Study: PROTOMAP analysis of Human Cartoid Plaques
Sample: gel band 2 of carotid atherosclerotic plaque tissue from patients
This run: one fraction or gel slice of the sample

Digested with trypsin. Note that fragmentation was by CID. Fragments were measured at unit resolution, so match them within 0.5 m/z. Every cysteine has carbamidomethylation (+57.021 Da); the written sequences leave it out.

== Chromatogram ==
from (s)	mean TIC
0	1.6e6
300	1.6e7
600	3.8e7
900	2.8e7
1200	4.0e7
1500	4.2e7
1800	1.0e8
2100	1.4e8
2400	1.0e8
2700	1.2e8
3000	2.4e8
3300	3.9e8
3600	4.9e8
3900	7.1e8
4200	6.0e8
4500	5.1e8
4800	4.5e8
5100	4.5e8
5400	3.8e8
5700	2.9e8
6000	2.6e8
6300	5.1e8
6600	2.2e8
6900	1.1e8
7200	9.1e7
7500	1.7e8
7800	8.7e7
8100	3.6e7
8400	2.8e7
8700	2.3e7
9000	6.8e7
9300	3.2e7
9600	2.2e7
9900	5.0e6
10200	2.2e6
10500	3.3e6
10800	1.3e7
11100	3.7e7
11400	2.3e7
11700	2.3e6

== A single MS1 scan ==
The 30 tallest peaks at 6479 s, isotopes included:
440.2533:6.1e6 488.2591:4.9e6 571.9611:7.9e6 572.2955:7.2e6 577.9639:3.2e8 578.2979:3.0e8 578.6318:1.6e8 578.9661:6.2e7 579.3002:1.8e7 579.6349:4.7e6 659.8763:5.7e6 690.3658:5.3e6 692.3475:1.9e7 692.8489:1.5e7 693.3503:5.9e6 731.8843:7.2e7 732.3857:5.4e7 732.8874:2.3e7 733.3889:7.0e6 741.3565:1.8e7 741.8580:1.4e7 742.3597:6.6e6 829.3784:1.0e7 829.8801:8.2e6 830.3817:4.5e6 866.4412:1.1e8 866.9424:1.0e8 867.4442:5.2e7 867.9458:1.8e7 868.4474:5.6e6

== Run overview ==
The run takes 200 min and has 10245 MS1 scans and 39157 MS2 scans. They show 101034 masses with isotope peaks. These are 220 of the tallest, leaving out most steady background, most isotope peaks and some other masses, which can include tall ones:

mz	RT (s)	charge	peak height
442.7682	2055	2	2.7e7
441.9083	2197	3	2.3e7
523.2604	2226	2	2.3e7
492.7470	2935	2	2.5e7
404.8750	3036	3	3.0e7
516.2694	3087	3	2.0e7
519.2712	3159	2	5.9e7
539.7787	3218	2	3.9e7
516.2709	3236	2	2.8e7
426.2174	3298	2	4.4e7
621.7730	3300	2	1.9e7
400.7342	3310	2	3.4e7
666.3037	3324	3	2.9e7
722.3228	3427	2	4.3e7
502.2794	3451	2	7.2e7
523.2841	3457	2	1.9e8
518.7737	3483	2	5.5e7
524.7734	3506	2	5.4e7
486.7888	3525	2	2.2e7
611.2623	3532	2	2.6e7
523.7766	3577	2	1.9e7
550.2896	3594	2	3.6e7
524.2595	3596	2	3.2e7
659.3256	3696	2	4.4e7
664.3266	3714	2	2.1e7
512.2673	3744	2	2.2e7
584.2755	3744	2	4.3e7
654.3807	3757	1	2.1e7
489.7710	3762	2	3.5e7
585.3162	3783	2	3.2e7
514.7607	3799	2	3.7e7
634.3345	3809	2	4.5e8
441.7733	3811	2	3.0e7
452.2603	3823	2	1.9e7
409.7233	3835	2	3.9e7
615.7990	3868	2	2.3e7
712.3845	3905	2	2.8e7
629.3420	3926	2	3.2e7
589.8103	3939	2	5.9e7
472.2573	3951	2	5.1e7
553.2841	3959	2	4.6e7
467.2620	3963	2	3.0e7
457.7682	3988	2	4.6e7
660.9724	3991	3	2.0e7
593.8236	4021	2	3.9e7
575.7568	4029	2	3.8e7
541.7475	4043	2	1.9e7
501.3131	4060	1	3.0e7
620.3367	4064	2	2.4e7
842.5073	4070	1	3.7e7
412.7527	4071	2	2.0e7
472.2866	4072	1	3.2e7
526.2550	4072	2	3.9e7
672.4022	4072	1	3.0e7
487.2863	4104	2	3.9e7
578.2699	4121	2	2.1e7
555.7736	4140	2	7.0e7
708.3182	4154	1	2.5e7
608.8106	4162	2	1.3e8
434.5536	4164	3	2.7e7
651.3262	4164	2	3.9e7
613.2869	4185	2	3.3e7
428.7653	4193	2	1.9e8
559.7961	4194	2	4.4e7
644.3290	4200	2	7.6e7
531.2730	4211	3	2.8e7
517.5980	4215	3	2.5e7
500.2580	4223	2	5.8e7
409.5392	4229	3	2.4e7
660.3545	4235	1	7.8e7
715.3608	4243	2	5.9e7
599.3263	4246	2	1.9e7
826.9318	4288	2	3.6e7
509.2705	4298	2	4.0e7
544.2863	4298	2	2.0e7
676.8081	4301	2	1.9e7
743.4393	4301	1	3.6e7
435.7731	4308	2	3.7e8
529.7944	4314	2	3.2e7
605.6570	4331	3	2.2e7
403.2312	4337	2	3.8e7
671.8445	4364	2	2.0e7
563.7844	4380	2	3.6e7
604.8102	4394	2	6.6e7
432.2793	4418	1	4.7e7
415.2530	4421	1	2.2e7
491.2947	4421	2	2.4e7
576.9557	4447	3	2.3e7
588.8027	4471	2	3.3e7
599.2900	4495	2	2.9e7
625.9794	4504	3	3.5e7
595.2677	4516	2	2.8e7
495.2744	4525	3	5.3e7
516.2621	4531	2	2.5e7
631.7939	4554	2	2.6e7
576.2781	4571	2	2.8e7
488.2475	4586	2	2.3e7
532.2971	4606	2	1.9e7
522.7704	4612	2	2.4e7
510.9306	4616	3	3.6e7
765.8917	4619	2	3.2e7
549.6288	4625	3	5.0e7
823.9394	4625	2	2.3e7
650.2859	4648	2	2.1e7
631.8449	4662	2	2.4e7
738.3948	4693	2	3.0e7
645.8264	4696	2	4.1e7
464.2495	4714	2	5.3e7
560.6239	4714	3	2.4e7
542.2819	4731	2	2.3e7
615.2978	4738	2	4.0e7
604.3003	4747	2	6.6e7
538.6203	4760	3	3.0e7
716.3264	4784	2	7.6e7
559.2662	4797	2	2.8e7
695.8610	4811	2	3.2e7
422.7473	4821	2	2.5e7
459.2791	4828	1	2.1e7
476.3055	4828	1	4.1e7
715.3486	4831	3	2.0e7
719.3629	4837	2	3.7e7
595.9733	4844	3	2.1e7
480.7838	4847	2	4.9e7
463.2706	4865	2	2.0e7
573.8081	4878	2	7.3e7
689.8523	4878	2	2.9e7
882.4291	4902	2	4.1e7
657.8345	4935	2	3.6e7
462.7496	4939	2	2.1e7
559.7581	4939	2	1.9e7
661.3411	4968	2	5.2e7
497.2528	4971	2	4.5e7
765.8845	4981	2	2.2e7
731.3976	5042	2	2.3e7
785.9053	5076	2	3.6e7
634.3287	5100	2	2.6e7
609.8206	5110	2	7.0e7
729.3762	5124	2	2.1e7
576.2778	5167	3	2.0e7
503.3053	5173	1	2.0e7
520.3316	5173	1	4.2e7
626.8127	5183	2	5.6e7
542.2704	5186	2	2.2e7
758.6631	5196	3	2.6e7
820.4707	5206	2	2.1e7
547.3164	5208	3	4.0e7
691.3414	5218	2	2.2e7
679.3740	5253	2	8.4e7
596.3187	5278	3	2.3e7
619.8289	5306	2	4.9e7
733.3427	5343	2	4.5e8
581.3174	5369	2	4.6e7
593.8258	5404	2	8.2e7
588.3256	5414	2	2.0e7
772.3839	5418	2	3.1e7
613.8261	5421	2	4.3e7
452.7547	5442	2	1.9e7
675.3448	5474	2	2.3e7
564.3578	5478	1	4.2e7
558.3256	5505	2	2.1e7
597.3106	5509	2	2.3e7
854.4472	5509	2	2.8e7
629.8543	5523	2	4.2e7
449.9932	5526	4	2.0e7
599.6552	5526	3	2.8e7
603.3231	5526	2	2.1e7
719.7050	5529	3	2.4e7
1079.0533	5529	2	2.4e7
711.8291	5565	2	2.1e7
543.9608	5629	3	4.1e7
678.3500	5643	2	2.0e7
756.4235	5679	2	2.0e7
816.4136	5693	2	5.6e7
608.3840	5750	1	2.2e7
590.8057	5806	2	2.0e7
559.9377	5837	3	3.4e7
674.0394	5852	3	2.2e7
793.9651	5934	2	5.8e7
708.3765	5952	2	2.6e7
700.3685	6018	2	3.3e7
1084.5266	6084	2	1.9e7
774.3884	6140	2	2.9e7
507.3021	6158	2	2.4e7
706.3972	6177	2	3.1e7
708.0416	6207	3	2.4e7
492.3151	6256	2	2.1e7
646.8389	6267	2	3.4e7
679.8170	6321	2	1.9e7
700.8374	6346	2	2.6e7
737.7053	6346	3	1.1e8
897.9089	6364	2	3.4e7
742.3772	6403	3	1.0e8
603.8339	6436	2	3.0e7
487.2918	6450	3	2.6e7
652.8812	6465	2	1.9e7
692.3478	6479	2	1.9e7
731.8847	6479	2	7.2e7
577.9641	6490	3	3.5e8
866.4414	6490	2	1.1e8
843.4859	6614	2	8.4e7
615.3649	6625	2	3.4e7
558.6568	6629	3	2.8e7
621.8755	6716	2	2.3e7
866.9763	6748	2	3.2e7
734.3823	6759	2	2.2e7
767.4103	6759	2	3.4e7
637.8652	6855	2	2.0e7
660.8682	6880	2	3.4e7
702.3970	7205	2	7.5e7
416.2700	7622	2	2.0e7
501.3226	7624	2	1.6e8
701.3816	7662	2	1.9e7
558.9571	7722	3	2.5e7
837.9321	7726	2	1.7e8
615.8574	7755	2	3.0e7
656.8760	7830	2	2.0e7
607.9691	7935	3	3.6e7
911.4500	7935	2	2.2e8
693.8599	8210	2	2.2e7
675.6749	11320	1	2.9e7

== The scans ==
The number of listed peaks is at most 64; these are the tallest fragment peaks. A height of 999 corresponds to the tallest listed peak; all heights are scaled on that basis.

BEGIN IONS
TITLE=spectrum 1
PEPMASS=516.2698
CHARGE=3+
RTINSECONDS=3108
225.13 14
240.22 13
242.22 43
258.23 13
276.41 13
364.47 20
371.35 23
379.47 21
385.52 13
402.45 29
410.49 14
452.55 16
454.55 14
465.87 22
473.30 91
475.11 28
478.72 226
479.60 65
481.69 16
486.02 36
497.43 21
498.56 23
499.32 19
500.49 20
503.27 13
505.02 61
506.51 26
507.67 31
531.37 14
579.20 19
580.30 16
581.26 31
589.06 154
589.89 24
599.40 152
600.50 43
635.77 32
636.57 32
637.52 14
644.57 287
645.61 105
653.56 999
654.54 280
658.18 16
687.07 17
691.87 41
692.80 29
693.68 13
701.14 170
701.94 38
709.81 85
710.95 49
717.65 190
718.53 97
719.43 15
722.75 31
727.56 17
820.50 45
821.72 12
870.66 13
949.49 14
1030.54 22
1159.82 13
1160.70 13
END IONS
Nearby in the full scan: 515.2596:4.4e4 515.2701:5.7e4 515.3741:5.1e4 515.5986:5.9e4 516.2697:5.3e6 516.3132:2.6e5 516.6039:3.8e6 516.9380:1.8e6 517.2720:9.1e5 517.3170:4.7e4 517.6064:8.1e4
Best match: LKECCEKPLLEK
How sure: high
Assigned peaks: y5 (599.40) | y9++ (589.06) | y10++ (653.56) | y11++ (717.65) | y11+++ (478.72) | b2 (242.22) | b6 (820.50) | b11++ (701.14) | y10-H2O++ (644.57) | b7-H2O++ (465.87) | b11-H2O++ (691.87) | y5 iso1 (600.50)

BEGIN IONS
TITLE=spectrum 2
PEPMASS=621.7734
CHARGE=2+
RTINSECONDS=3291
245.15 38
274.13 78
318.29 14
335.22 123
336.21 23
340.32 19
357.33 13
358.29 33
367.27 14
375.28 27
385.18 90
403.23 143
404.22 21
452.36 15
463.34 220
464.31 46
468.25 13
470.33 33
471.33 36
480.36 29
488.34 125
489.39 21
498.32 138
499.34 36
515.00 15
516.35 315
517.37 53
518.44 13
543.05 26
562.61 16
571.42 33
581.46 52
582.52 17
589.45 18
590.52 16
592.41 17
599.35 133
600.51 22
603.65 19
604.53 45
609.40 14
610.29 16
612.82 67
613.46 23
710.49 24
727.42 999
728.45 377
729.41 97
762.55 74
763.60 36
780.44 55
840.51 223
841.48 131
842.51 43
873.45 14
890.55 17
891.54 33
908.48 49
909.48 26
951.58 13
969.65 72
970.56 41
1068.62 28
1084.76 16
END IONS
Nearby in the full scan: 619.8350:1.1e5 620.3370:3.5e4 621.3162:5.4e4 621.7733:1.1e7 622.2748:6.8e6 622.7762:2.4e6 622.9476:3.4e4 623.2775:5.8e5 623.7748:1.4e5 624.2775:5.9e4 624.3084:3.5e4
Best match: TGDEITYQCR
How sure: high
Assigned peaks: y2 (335.22) | y3 (463.34) | y5 (727.42) | y6 (840.51) | y7 (969.65) | y9++ (571.42) | b3 (274.13) | b4 (403.23) | b5 (516.35) | b7 (780.44) | b8 (908.48) | b9 (1068.62) | b4-H2O (385.18) | b5-H2O (498.32) | b6-H2O (599.35) | b7-H2O (762.55) | b8-NH3 (891.54) | a4 (375.28) | a5 (488.34) | prec-H2O++ (612.82) | b4 iso1 (404.22) | y3 iso1 (464.31) | b5-H2O iso1 (499.34) | b5 iso1 (517.37) | b6-H2O iso1 (600.51) | y5 iso1 (728.45) | b7-H2O iso1 (763.60) | y6 iso1 (841.48) | b8 iso1 (909.48) | y7 iso1 (970.56)

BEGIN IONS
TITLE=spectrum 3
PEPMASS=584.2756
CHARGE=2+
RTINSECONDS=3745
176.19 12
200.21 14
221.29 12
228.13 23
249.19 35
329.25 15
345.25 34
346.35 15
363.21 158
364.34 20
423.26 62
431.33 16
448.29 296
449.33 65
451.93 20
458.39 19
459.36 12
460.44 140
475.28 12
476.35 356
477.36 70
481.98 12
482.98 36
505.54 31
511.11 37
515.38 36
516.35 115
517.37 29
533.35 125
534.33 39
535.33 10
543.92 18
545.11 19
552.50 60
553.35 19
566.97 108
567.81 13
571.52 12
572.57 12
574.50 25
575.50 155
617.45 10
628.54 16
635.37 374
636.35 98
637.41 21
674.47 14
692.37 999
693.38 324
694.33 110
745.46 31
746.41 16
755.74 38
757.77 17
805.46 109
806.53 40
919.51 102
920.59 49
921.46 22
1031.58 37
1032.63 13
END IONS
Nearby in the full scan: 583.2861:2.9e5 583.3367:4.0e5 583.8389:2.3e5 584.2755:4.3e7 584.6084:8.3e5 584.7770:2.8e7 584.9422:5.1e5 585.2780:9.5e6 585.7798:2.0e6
Best match: FTNIGPDTM[Oxidation]R
How sure: high
Assigned peaks: y3 (423.26) | y5 (635.37) | y6 (692.37) | y7 (805.46) | y8 (919.51) | y8++ (460.44) | b2 (249.19) | b3 (363.21) | b4 (476.35) | b5 (533.35) | b7 (745.46) | b3-H2O (345.25) | b5-H2O (515.38) | b5-NH3 (516.35) | a4 (448.29) | prec-H2O++ (575.50) | b3 iso1 (364.34) | b4 iso1 (477.36) | b5-NH3 iso1 (517.37) | b5 iso1 (534.33) | y5 iso1 (636.35) | y6 iso1 (693.38) | b7 iso1 (746.41) | y7 iso1 (806.53) | y8 iso1 (920.59)

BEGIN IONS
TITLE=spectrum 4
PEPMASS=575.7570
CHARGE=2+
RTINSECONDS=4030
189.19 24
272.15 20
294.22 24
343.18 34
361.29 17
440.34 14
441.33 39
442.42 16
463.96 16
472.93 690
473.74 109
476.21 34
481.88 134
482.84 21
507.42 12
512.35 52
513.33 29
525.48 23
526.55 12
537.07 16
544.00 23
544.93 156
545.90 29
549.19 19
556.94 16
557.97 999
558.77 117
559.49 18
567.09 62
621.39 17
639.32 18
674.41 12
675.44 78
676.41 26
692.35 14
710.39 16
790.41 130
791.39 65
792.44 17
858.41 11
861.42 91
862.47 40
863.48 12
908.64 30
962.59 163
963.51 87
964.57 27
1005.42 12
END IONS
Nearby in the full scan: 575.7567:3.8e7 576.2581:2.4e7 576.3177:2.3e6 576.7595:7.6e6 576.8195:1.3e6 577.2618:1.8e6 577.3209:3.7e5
Best match: TSTADYAM[Oxidation]FK
How sure: high
Assigned peaks: y2 (294.22) | y3 (441.33) | y4 (512.35) | y5 (675.44) | y6 (790.41) | y7 (861.42) | y8 (962.59) | y8++ (481.88) | y9++ (525.48) | b2 (189.19) | b5 (476.21) | b6 (639.32) | b7 (710.39) | y8-H2O++ (472.93) | b3-H2O (272.15) | b4-H2O (343.18) | y3 iso1 (442.42) | y5 iso1 (676.41) | y6 iso1 (791.39) | y7 iso1 (862.47) | y8 iso1 (963.51)

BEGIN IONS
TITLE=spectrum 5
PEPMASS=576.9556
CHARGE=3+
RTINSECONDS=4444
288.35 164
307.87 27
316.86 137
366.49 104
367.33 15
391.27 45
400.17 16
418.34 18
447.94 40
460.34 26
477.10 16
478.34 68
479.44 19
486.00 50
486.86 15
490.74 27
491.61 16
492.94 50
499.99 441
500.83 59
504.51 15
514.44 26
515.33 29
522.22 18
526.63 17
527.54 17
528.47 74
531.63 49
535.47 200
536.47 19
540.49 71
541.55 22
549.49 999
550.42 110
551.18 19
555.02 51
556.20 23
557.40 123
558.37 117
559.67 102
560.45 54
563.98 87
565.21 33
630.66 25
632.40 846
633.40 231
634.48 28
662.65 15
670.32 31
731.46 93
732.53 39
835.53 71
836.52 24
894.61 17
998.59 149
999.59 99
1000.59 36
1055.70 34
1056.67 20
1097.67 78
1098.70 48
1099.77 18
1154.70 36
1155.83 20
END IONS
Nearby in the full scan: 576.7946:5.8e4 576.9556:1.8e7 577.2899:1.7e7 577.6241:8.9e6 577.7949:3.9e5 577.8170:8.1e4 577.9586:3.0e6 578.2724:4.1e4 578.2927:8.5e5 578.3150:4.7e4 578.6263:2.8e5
Best match: LGPHVTTEYVGPSSER
How sure: high
Assigned peaks: y3 (391.27) | y4 (478.34) | y5++ (288.35) | y6 (632.40) | y6++ (316.86) | y7 (731.46) | y7++ (366.49) | y8 (894.61) | y8++ (447.94) | b8 (835.53) | b9 (998.59) | b9++ (499.99) | b10 (1097.67) | b10++ (549.49) | b11 (1154.70) | y4-H2O (460.34) | y5-H2O (557.40) | y4 iso1 (479.44) | y6 iso1 (633.40) | y7 iso1 (732.53) | b8 iso1 (836.52) | b9 iso1 (999.59) | b10 iso1 (1098.70) | b11 iso1 (1155.83)

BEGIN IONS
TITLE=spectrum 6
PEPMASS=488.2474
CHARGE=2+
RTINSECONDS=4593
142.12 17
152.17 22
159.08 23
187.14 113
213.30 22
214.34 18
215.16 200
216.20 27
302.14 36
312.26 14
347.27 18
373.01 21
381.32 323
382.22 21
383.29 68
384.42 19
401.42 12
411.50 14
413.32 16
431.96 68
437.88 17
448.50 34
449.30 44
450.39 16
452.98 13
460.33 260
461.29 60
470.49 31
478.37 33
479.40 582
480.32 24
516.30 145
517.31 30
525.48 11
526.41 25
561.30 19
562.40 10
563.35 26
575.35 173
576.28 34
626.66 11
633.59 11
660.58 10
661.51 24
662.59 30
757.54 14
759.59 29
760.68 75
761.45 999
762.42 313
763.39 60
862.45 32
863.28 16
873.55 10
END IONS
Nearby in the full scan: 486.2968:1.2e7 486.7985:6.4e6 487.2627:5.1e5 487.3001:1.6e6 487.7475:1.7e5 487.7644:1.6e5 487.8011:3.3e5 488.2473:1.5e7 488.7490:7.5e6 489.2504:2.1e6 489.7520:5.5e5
Best match: LTWDPTSR
How sure: high
Assigned peaks: y4 (460.33) | y5 (575.35) | y6 (761.45) | y6++ (381.32) | y7 (862.45) | y7++ (431.96) | b2 (215.16) | b4 (516.30) | b3-H2O (383.29) | a2 (187.14) | prec-H2O++ (479.40) | imm. W (159.08) | b3-H2O iso1 (384.42) | y4 iso1 (461.29) | b4 iso1 (517.31) | y5 iso1 (576.28) | y6 iso1 (762.42) | y7 iso1 (863.28)

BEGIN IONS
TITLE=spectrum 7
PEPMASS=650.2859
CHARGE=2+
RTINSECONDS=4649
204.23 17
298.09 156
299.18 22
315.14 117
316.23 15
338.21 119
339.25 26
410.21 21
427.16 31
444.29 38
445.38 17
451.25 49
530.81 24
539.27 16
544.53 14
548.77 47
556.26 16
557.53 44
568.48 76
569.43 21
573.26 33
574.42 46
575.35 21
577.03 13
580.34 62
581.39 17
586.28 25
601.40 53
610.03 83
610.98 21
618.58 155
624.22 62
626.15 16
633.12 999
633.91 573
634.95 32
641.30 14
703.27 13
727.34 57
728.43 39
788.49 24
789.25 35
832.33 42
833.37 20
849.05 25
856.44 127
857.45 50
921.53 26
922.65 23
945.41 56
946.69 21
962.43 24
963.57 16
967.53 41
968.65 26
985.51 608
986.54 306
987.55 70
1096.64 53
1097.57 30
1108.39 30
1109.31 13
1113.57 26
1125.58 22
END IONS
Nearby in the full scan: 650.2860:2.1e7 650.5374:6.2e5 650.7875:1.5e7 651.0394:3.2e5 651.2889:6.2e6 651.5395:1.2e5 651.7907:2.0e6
Best match: WQEEM[Oxidation]ELYR
How sure: high
Assigned peaks: y2 (338.21) | y3 (451.25) | y4 (580.34) | y5 (727.34) | y6 (856.44) | y7 (985.51) | y8 (1113.57) | b2 (315.14) | b3 (444.29) | b4 (573.26) | b7 (962.43) | b8 (1125.58) | y7-H2O (967.53) | b2-NH3 (298.09) | b3-NH3 (427.16) | b4-NH3 (556.26) | b5-NH3 (703.27) | b6-NH3 (832.33) | b7-NH3 (945.41) | b8-NH3 (1108.39) | y4 iso1 (581.39) | b6-NH3 iso1 (833.37) | y6 iso1 (857.45) | b7 iso1 (963.57) | y7-H2O iso1 (968.65) | y7 iso1 (986.54) | b8-NH3 iso1 (1109.31)

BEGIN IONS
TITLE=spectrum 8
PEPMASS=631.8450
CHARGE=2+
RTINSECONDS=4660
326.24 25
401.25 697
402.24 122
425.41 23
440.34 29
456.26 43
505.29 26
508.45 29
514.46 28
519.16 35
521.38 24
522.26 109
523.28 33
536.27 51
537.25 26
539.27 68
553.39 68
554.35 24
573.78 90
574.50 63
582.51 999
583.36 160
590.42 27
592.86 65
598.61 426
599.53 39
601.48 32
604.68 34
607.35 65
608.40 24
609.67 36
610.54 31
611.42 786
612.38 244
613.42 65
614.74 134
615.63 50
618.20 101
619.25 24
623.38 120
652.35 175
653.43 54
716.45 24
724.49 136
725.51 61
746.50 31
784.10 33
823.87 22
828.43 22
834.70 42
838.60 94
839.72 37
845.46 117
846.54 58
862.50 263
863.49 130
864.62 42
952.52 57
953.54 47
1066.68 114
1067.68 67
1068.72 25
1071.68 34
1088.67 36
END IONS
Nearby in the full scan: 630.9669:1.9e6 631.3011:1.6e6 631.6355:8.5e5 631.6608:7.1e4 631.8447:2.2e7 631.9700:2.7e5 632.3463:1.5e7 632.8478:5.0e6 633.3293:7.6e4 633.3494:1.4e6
Best match: VPNNNLPIPER
How sure: high
Assigned peaks: y3 (401.25) | y4 (514.46) | y5 (611.42) | y6 (724.49) | y7 (838.60) | y8 (952.52) | y9 (1066.68) | y10++ (582.51) | b5 (539.27) | b6 (652.35) | b8 (862.50) | b10 (1088.67) | b5-H2O (521.38) | b5-NH3 (522.26) | b8-NH3 (845.46) | b10-NH3 (1071.68) | y3 iso1 (402.24) | b5-NH3 iso1 (523.28) | y5 iso1 (612.38) | b6 iso1 (653.43) | y6 iso1 (725.51) | y7 iso1 (839.72) | b8-NH3 iso1 (846.54) | b8 iso1 (863.49) | y9 iso1 (1067.68)

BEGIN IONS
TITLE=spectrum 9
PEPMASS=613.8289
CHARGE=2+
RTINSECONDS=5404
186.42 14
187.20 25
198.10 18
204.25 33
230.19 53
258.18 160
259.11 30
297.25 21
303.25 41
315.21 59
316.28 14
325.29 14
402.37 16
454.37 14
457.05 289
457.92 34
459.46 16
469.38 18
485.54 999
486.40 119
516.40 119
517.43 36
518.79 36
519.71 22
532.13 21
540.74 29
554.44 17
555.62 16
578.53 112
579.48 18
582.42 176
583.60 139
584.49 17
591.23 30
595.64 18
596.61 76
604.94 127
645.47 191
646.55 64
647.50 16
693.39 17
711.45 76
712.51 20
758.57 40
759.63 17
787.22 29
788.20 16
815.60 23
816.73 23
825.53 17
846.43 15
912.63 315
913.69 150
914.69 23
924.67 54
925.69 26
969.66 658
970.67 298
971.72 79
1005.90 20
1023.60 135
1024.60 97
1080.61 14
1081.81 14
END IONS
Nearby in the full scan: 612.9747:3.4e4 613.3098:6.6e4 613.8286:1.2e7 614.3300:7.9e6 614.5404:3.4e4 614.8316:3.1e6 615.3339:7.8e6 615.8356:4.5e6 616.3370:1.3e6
Best match: AWGPGLEGGVVGK
How sure: high
Assigned peaks: y2 (204.25) | y3 (303.25) | y4 (402.37) | y6 (516.40) | y7 (645.47) | y8 (758.57) | y9 (815.60) | y10 (912.63) | y10++ (457.05) | y11 (969.66) | y11++ (485.54) | y12++ (578.53) | b2 (258.18) | b3 (315.21) | b6 (582.42) | b7 (711.45) | b9 (825.53) | b10 (924.67) | b11 (1023.60) | b12 (1080.61) | y2-NH3 (187.20) | b3-H2O (297.25) | a2 (230.19) | prec-H2O++ (604.94) | y6 iso1 (517.43) | y7 iso1 (646.55) | b7 iso1 (712.51) | y8 iso1 (759.63) | y10 iso1 (913.69) | b10 iso1 (925.69) | y11 iso1 (970.67) | b11 iso1 (1024.60)

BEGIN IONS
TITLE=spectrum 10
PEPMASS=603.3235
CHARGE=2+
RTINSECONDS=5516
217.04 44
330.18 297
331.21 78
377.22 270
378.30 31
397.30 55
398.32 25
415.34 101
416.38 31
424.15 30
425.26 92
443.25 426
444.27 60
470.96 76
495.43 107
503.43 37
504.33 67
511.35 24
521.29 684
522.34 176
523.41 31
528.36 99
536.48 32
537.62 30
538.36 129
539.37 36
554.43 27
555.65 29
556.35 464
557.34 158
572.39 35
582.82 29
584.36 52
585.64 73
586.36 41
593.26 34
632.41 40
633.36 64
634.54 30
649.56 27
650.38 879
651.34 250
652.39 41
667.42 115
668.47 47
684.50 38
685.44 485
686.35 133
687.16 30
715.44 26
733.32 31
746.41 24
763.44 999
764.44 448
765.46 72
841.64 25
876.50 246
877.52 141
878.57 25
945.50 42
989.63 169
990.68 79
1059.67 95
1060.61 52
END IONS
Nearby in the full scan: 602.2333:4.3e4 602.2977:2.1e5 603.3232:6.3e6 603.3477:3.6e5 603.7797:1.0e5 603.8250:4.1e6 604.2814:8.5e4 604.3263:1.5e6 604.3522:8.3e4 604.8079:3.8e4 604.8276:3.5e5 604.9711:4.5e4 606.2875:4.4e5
Best match: TDLLLEPYNK
How sure: high
Assigned peaks: y3 (424.15) | y4 (521.29) | y5 (650.38) | y6 (763.44) | y7 (876.50) | y8 (989.63) | y8++ (495.43) | b2 (217.04) | b3 (330.18) | b4 (443.25) | b5 (556.35) | b6 (685.44) | b8 (945.50) | b9 (1059.67) | y4-NH3 (504.33) | y5-H2O (632.41) | y5-NH3 (633.36) | y6-NH3 (746.41) | b4-H2O (425.26) | b5-H2O (538.36) | b6-H2O (667.42) | a4 (415.34) | a5 (528.36) | b4 iso1 (444.27) | y4 iso1 (522.34) | b5-H2O iso1 (539.37) | b5 iso1 (557.34) | y5-NH3 iso1 (634.54) | y5 iso1 (651.34) | b6-H2O iso1 (668.47) | b6 iso1 (686.35) | y6 iso1 (764.44) | y7 iso1 (877.52) | y8 iso1 (990.68) | b9 iso1 (1060.61)

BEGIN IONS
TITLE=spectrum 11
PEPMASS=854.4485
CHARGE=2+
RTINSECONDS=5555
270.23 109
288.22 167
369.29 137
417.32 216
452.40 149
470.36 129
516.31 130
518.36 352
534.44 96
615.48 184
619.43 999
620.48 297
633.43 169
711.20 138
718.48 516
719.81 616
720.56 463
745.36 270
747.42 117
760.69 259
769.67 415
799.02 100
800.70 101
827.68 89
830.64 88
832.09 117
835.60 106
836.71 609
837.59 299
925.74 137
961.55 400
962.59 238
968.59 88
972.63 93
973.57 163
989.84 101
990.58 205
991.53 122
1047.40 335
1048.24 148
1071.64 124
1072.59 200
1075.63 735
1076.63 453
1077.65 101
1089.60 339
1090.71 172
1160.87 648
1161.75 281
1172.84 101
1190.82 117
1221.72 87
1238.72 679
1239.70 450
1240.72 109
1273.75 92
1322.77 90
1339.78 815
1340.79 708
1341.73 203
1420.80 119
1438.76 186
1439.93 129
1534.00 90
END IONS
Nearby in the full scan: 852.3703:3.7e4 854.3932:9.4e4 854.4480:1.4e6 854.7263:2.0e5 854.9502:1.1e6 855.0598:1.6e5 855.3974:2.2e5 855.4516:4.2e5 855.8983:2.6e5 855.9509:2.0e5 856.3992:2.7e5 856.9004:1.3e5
Best match: VAVVTYNNEVTTEIR
How sure: high
Assigned peaks: y2 (288.22) | y3 (417.32) | y4 (518.36) | y5 (619.43) | y6 (718.48) | y8 (961.55) | y9 (1075.63) | y10 (1238.72) | y11 (1339.78) | y12 (1438.76) | y12++ (719.81) | y13++ (769.67) | b3 (270.23) | b4 (369.29) | b5 (470.36) | b6 (633.43) | b7 (747.42) | b9 (990.58) | b10 (1089.60) | b11 (1190.82) | b13 (1420.80) | b14 (1534.00) | b5-H2O (452.40) | b6-H2O (615.48) | b9-H2O (972.63) | b9-NH3 (973.57) | b10-H2O (1071.64) | b10-NH3 (1072.59) | b12-H2O (1273.75) | y5 iso1 (620.48) | y8 iso1 (962.59) | b9 iso1 (991.53) | y9 iso1 (1076.63) | b10 iso1 (1090.71) | y10 iso1 (1239.70) | y11 iso1 (1340.79) | y12 iso1 (1439.93)

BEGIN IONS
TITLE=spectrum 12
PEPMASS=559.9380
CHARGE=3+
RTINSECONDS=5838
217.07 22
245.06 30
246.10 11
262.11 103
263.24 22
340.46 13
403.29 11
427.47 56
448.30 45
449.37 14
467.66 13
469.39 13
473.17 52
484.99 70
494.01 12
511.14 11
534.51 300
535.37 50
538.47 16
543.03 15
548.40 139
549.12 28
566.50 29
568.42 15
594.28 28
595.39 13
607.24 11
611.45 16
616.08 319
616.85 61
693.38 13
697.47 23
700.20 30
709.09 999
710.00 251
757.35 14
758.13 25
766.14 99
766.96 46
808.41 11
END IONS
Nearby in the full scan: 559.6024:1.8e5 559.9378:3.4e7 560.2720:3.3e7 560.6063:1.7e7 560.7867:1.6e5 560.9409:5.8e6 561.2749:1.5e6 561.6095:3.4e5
Best match: FNWYVDGVEVHNAK
How sure: high
Assigned peaks: y6 (697.47) | y8++ (427.47) | y9++ (484.99) | y10++ (534.51) | y11++ (616.08) | y12++ (709.09) | y12+++ (473.17) | y13++ (766.14) | b2 (262.11) | b3 (448.30) | b4-NH3 (594.28) | b3 iso1 (449.37) | b4-NH3 iso1 (595.39)

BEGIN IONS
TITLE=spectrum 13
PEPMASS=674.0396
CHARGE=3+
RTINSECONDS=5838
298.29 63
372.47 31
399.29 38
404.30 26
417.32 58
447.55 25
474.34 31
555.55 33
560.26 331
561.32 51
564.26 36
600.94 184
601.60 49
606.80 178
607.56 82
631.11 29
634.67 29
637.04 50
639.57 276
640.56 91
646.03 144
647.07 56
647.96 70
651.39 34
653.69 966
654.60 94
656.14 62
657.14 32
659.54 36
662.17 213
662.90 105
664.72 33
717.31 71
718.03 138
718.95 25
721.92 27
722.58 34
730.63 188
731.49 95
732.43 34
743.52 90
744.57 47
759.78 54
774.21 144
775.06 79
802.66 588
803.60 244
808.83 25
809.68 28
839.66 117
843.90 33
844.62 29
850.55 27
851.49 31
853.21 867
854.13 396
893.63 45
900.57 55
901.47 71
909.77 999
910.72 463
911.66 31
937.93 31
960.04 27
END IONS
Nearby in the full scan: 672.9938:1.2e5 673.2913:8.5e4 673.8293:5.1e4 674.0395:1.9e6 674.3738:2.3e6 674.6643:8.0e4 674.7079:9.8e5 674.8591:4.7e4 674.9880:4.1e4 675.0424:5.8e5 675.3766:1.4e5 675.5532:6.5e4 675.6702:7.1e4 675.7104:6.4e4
Best match: TTLTGLRPGTEYGIGVSAVK
How sure: high
Assigned peaks: y4 (404.30) | y6 (560.26) | y8 (730.63) | y9 (893.63) | y13++ (639.57) | y15++ (774.21) | y16++ (802.66) | y17++ (853.21) | y18++ (909.77) | y18+++ (606.80) | b4 (417.32) | b5 (474.34) | b7 (743.52) | b12++ (646.03) | b4-H2O (399.29) | y6 iso1 (561.32) | y8 iso1 (731.49) | b7 iso1 (744.57)

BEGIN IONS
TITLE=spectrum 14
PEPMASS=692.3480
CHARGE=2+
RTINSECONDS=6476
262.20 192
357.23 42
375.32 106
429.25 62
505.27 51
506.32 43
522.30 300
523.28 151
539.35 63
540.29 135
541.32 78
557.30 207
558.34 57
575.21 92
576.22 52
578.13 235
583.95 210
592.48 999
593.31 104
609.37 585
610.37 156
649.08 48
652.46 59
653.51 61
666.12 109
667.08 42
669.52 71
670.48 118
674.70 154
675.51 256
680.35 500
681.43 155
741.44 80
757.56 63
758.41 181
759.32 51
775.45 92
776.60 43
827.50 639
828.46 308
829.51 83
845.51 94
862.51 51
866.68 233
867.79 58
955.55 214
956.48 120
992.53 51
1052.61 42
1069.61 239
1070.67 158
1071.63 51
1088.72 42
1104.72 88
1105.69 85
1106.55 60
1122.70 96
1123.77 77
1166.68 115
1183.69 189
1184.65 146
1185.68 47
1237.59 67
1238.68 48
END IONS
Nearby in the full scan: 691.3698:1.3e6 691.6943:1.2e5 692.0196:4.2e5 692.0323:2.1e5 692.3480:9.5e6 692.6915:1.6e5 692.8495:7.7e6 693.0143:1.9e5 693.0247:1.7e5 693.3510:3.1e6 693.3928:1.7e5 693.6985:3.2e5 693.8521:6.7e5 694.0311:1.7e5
Best match: SLNNQFASFIDK
How sure: high
Assigned peaks: y2 (262.20) | y3 (375.32) | y4 (522.30) | y5 (609.37) | y6 (680.35) | y7 (827.50) | y8 (955.55) | y9 (1069.61) | y10 (1183.69) | y10++ (592.48) | y11++ (649.08) | b4 (429.25) | b5 (557.30) | b7 (775.45) | b8 (862.51) | b10 (1122.70) | b11 (1237.59) | y3-H2O (357.23) | y4-NH3 (505.27) | y9-NH3 (1052.61) | y10-NH3 (1166.68) | b5-H2O (539.35) | b5-NH3 (540.29) | b7-H2O (757.56) | b7-NH3 (758.41) | b8-NH3 (845.51) | b9-NH3 (992.53) | b5 iso1 (558.34) | y5 iso1 (610.37) | y6 iso1 (681.43) | b7-NH3 iso1 (759.32) | b7 iso1 (776.60) | y7 iso1 (828.46) | y8 iso1 (956.48) | y9 iso1 (1070.67) | b10 iso1 (1123.77) | y10 iso1 (1184.65) | b11 iso1 (1238.68)

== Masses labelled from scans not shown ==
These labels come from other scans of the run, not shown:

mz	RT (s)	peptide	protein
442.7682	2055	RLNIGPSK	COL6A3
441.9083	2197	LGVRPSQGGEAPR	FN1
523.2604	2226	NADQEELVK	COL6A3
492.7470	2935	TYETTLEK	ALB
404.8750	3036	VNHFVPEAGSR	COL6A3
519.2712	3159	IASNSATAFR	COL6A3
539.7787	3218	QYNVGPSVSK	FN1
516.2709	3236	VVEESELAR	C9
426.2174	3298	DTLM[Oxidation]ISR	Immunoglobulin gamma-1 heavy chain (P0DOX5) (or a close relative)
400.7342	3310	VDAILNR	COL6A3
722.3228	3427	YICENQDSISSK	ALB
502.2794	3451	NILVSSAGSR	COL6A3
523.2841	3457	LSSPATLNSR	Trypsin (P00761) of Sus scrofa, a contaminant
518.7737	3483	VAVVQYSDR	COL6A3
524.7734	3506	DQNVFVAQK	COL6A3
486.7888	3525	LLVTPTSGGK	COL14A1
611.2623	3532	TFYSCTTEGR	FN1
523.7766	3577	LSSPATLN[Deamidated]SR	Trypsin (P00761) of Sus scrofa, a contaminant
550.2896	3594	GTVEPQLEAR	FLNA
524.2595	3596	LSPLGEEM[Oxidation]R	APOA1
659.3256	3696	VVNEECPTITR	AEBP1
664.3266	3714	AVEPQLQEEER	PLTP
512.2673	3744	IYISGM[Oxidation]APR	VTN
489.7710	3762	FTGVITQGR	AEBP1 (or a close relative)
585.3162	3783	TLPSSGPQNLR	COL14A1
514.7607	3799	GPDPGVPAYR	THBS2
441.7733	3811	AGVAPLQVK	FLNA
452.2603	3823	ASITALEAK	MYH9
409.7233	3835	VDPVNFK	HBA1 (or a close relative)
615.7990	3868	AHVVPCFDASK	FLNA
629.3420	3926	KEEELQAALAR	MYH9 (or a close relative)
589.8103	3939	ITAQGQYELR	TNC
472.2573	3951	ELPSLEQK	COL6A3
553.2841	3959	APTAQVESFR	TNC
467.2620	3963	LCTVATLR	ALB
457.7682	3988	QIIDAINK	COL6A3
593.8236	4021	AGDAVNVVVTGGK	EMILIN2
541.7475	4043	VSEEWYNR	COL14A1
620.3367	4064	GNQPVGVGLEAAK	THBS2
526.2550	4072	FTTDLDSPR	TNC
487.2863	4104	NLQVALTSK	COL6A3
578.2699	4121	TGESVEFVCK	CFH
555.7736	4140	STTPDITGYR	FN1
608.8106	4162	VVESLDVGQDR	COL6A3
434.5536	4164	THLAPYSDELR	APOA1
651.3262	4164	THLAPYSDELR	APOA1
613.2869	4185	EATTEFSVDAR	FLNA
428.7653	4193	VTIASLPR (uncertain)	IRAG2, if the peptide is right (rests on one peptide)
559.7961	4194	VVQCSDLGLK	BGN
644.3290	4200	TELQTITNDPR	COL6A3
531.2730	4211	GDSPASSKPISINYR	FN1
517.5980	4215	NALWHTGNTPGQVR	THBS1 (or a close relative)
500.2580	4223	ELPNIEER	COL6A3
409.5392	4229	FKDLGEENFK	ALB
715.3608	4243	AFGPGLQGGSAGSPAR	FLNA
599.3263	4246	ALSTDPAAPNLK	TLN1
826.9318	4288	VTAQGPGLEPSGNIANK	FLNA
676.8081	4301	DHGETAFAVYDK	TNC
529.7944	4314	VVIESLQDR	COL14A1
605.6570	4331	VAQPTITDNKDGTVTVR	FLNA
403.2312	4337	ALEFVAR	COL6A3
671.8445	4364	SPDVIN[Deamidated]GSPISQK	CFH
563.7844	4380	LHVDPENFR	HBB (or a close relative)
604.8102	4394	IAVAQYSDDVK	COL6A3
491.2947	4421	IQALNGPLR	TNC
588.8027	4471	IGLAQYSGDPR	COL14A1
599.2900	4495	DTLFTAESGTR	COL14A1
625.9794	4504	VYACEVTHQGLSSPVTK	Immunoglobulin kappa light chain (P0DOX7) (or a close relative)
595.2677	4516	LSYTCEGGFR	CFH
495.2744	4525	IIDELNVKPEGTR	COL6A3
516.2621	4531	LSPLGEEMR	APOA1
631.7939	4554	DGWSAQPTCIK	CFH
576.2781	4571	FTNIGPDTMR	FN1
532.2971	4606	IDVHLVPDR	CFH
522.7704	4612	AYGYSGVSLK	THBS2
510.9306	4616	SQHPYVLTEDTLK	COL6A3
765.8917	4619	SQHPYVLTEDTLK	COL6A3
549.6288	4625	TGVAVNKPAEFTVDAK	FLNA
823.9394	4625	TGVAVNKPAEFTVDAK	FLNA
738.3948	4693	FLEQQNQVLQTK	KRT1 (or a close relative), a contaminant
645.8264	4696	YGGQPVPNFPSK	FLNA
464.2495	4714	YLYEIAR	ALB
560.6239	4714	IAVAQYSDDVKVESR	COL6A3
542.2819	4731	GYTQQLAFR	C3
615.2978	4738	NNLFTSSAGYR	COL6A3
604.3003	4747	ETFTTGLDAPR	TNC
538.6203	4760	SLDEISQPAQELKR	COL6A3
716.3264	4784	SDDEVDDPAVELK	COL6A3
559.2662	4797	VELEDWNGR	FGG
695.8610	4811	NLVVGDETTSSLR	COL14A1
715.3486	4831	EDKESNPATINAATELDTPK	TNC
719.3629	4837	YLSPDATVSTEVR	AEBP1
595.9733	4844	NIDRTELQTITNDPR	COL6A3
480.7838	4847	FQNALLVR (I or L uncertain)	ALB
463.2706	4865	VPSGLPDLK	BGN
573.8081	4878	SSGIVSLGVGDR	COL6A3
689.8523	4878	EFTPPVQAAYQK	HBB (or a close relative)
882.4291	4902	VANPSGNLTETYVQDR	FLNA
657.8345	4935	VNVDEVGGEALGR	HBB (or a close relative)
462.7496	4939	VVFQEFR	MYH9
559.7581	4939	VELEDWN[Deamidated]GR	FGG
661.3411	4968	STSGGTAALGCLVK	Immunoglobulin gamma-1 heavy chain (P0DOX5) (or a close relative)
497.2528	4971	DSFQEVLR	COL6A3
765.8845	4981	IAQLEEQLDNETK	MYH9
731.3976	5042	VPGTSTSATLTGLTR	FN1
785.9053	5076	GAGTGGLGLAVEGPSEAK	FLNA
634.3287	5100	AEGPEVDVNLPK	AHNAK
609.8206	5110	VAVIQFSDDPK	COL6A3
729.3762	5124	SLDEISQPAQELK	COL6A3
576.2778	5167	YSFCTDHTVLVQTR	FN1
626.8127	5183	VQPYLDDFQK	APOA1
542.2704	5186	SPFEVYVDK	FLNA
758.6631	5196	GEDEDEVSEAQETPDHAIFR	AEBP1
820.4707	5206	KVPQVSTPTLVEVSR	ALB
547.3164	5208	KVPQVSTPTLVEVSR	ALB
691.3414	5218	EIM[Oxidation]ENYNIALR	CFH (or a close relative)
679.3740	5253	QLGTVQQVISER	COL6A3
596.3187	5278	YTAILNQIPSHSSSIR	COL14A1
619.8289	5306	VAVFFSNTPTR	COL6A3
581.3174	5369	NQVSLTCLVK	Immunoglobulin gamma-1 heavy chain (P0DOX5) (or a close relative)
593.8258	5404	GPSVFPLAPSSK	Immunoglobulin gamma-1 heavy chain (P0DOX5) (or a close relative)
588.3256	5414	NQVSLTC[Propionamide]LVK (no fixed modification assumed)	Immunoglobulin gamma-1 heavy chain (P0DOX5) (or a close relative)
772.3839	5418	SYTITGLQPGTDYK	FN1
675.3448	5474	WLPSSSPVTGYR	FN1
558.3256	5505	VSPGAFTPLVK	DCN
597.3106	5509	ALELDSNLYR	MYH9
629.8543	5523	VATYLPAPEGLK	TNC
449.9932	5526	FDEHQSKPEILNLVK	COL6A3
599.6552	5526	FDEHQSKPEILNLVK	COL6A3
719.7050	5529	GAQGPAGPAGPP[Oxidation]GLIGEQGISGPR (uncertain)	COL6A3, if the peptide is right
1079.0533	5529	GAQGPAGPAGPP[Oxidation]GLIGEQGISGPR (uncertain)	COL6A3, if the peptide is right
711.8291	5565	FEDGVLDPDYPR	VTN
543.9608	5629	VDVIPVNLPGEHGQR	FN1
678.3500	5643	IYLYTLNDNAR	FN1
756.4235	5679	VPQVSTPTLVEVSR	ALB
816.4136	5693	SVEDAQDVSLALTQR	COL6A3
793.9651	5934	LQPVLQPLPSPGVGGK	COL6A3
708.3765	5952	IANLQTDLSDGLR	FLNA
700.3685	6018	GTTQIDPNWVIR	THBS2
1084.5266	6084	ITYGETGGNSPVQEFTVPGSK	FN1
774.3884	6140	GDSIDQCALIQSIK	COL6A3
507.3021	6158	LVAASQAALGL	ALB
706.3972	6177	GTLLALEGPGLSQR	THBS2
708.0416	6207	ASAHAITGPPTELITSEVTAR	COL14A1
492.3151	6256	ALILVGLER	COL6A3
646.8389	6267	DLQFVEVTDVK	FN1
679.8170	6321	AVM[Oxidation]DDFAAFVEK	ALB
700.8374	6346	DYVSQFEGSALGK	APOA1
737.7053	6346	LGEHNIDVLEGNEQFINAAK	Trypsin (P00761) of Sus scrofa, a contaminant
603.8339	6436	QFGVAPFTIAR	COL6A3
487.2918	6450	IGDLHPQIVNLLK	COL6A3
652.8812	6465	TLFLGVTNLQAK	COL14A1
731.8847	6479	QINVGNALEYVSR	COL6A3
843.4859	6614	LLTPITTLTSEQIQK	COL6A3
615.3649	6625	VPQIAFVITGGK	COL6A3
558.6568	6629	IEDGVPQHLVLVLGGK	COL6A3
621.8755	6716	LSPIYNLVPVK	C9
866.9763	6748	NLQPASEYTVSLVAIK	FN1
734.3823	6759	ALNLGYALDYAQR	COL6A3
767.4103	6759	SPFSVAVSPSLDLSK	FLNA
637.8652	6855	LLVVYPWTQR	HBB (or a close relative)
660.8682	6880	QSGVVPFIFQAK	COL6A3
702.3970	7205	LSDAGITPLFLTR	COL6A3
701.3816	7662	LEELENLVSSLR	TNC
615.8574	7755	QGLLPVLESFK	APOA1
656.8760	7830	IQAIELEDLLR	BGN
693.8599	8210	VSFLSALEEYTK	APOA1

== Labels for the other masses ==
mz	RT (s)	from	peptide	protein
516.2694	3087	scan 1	LKECCEKPLLEK	ALB
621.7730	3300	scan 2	TGDEITYQCR	CFH
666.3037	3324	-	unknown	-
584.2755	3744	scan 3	FTNIGPDTM[Oxidation]R	FN1
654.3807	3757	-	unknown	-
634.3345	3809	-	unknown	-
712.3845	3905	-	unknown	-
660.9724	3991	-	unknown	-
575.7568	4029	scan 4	TSTADYAM[Oxidation]FK	FGG
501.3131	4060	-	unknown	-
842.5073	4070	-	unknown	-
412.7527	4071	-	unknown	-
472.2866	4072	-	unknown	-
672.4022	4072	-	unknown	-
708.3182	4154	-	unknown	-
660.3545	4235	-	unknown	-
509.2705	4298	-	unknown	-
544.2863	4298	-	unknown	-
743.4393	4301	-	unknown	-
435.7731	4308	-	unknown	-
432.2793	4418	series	likely a PEG-type polymer or detergent, in a series with steps of C2H4O	-
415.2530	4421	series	likely a PEG-type polymer or detergent, in a series with steps of C2H4O	-
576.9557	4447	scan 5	LGPHVTTEYVGPSSER	THBS2
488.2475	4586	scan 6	LTWDPTSR	COL14A1
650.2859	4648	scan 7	WQEEM[Oxidation]ELYR	APOA1
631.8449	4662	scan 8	VPNNNLPIPER	AEBP1
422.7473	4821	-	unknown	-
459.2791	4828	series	likely a PEG-type polymer or detergent, in a series with steps of C2H4O	-
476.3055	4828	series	likely a PEG-type polymer or detergent, in a series with steps of C2H4O	-
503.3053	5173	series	likely a PEG-type polymer or detergent, in a series with steps of C2H4O	-
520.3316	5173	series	likely a PEG-type polymer or detergent, in a series with steps of C2H4O	-
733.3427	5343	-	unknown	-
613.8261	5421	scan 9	AWGPGLEGGVVGK	FLNA
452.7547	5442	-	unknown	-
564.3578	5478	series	likely a PEG-type polymer or detergent, in a series with steps of C2H4O	-
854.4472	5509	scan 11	VAVVTYNNEVTTEIR	COL6A3
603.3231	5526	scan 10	TDLLLEPYNK	MYH9
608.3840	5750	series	likely a PEG-type polymer or detergent, in a series with steps of C2H4O	-
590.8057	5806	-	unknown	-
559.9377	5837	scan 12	FNWYVDGVEVHNAK	Immunoglobulin gamma-1 heavy chain (P0DOX5) (or a close relative)
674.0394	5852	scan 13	TTLTGLRPGTEYGIGVSAVK	TNC
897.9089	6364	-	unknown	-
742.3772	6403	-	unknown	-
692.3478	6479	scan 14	SLNNQFASFIDK	KRT1 (or a close relative), a contaminant
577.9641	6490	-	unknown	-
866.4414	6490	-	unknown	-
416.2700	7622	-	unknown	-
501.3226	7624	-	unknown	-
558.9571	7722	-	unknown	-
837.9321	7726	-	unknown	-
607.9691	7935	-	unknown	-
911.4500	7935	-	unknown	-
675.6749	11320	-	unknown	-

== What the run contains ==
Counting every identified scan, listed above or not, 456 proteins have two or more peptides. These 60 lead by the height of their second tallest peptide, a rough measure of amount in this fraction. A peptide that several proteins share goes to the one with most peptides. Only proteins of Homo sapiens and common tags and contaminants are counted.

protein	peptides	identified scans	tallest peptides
Trypsin (P00761, Sus scrofa), a common contaminant	13	62	4.4e8 1.9e8 1.1e8
Collagen alpha-3(VI) chain (COL6A3, P12111)	144	555	1.3e8 8.4e7 8.4e7
Immunoglobulin gamma-1 heavy chain (P0DOX5)	24	133	8.6e7 8.2e7 5.2e7
Tenascin (TNC, P24821)	85	364	7.7e7 6.6e7 5.9e7
Albumin (ALB, P02768)	55	280	8.4e7 5.3e7 4.9e7
Filamin-A (FLNA, P21333)	129	431	5.9e7 5.0e7 5.0e7
Fibronectin (FN1, P02751)	90	370	7.0e7 4.3e7 4.1e7
Apolipoprotein A-I (APOA1, P02647)	41	219	5.6e7 3.9e7 3.2e7
Adipocyte enhancer-binding protein 1 (AEBP1, Q8IUX7)	38	133	4.4e7 3.7e7 3.5e7
Hemoglobin subunit beta (HBB, P68871)	16	73	3.6e7 3.6e7 2.9e7
Thrombospondin-2 (THBS2, P35442)	40	197	3.7e7 3.3e7 3.1e7
Myosin-9 (MYH9, P35579)	146	564	3.3e7 3.2e7 2.3e7
Collagen alpha-1(XIV) chain (COL14A1, Q05707)	63	234	3.3e7 3.2e7 3.2e7
Keratin, type II cytoskeletal 1 (KRT1, P04264), a common contaminant	43	111	9.5e7 3.0e7 1.9e7
Complement factor H (CFH, P08603)	68	282	3.0e7 2.8e7 2.6e7
Fibrinogen gamma chain (FGG, P02679)	27	75	3.8e7 2.8e7 1.7e7
Complement component C9 (C9, P02748)	28	69	2.8e7 2.3e7 1.7e7
Vitronectin (VTN, P04004)	22	79	3.5e7 2.2e7 2.1e7
Biglycan (BGN, P21810)	16	64	4.4e7 2.0e7 2.0e7
Myosin-10 (MYH10, P35580)	118	336	1.9e7 1.8e7 1.8e7
Complement C3 (C3, P01024)	58	163	2.3e7 1.8e7 1.1e7
Thrombospondin-1 (THBS1, P07996)	43	142	2.5e7 1.7e7 1.4e7
Hemoglobin subunit alpha (HBA1, P69905)	13	29	3.9e7 1.7e7 1.0e7
Fibrinogen beta chain (FGB, P02675)	24	77	1.9e7 1.6e7 1.1e7
Decorin (DCN, P07585)	10	45	2.1e7 1.5e7 8.2e6
Neuroblast differentiation-associated protein AHNAK (AHNAK, Q09666)	215	487	2.6e7 1.4e7 1.1e7
Vimentin (VIM, P08670)	36	92	1.4e7 1.4e7 9.6e6
Plasminogen (PLG, P00747)	34	90	1.5e7 1.4e7 6.4e6
Actin, cytoplasmic 2 (ACTG1, P63261)	16	62	2.1e7 1.4e7 1.1e7
Inter-alpha-trypsin inhibitor heavy chain H2 (ITIH2, P19823)	12	33	1.6e7 1.4e7 5.2e6
Talin-1 (TLN1, Q9Y490)	95	315	1.9e7 1.3e7 1.2e7
Fibrinogen alpha chain (FGA, P02671)	24	50	1.6e7 1.3e7 7.6e6
Histone H4 (H4C1, P62805)	7	23	1.5e7 1.3e7 8.9e6
Ras GTPase-activating-like protein IQGAP1 (IQGAP1, P46940)	72	165	1.3e7 1.2e7 1.1e7
Versican core protein (VCAN, P13611)	18	32	1.7e7 1.2e7 1.1e7
Keratin, type I cytoskeletal 9 (KRT9, P35527), a common contaminant	22	69	1.6e7 1.1e7 8.6e6
Keratin, type I cytoskeletal 10 (KRT10, P13645), a common contaminant	31	68	1.7e7 1.1e7 9.4e6
Alpha-1-antitrypsin (SERPINA1, P01009)	21	60	1.1e7 1.1e7 8.7e6
Immunoglobulin kappa light chain (P0DOX7) (or a close relative)	10	60	3.5e7 1.1e7 5.1e6
Serum amyloid P-component (APCS, P02743)	6	15	1.2e7 1.1e7 1.0e7
Immunoglobulin heavy constant mu (IGHM, P01871)	13	35	9.9e6 9.7e6 8.0e6
Laminin subunit gamma-1 (LAMC1, P11047)	51	131	1.1e7 9.5e6 5.7e6
Ceruloplasmin (CP, P00450)	22	64	1.0e7 9.3e6 8.7e6
Myosin-11 (MYH11, P35749)	86	213	1.0e7 9.2e6 6.4e6
Immunoglobulin heavy constant alpha 1 (IGHA1, P01876)	9	36	1.5e7 9.2e6 4.7e6
Histone H3.3 (H3-3A, P84243) (or a close relative)	4	9	1.4e7 8.1e6 5.9e6
Alpha-2-macroglobulin (A2M, P01023)	49	124	1.4e7 7.4e6 6.8e6
Basement membrane-specific heparan sulfate proteoglycan core protein (HSPG2, P98160)	90	210	8.0e6 7.3e6 7.2e6
Keratin, type II cytoskeletal 2 epidermal (KRT2, P35908), a common contaminant	24	48	8.2e6 7.3e6 6.2e6
Actin, aortic smooth muscle (ACTA2, P62736) (or a close relative)	6	13	9.6e6 7.2e6 4.4e6
Apolipoprotein A-II (APOA2, P02652)	7	16	7.2e6 6.6e6 1.1e6
Stabilin-1 (STAB1, Q9NY15)	37	64	6.1e6 5.9e6 5.4e6
Plasma protease C1 inhibitor (SERPING1, P05155)	15	56	1.7e7 5.9e6 3.7e6
Tensin-1 (TNS1, Q9HBL0)	49	110	6.1e6 5.7e6 5.6e6
Histone H2A type 1-A (H2AC1, Q96QV6) (or a close relative)	4	6	6.5e6 5.5e6 1.9e5
Neutrophil defensin 3 (DEFA3, P59666) (or a close relative)	3	7	9.9e6 5.4e6 2.6e5
Microtubule-associated protein 4 (MAP4, P27816)	36	78	7.5e6 5.3e6 5.1e6
Beta-2-glycoprotein 1 (APOH, P02749)	10	49	8.9e6 5.2e6 3.6e6
Collagen alpha-2(IV) chain (COL4A2, P08572)	7	12	5.2e6 5.2e6 2.2e6
Histone H2B type 1-D (H2BC5, P58876) (or a close relative)	4	8	5.6e6 5.2e6 1.5e6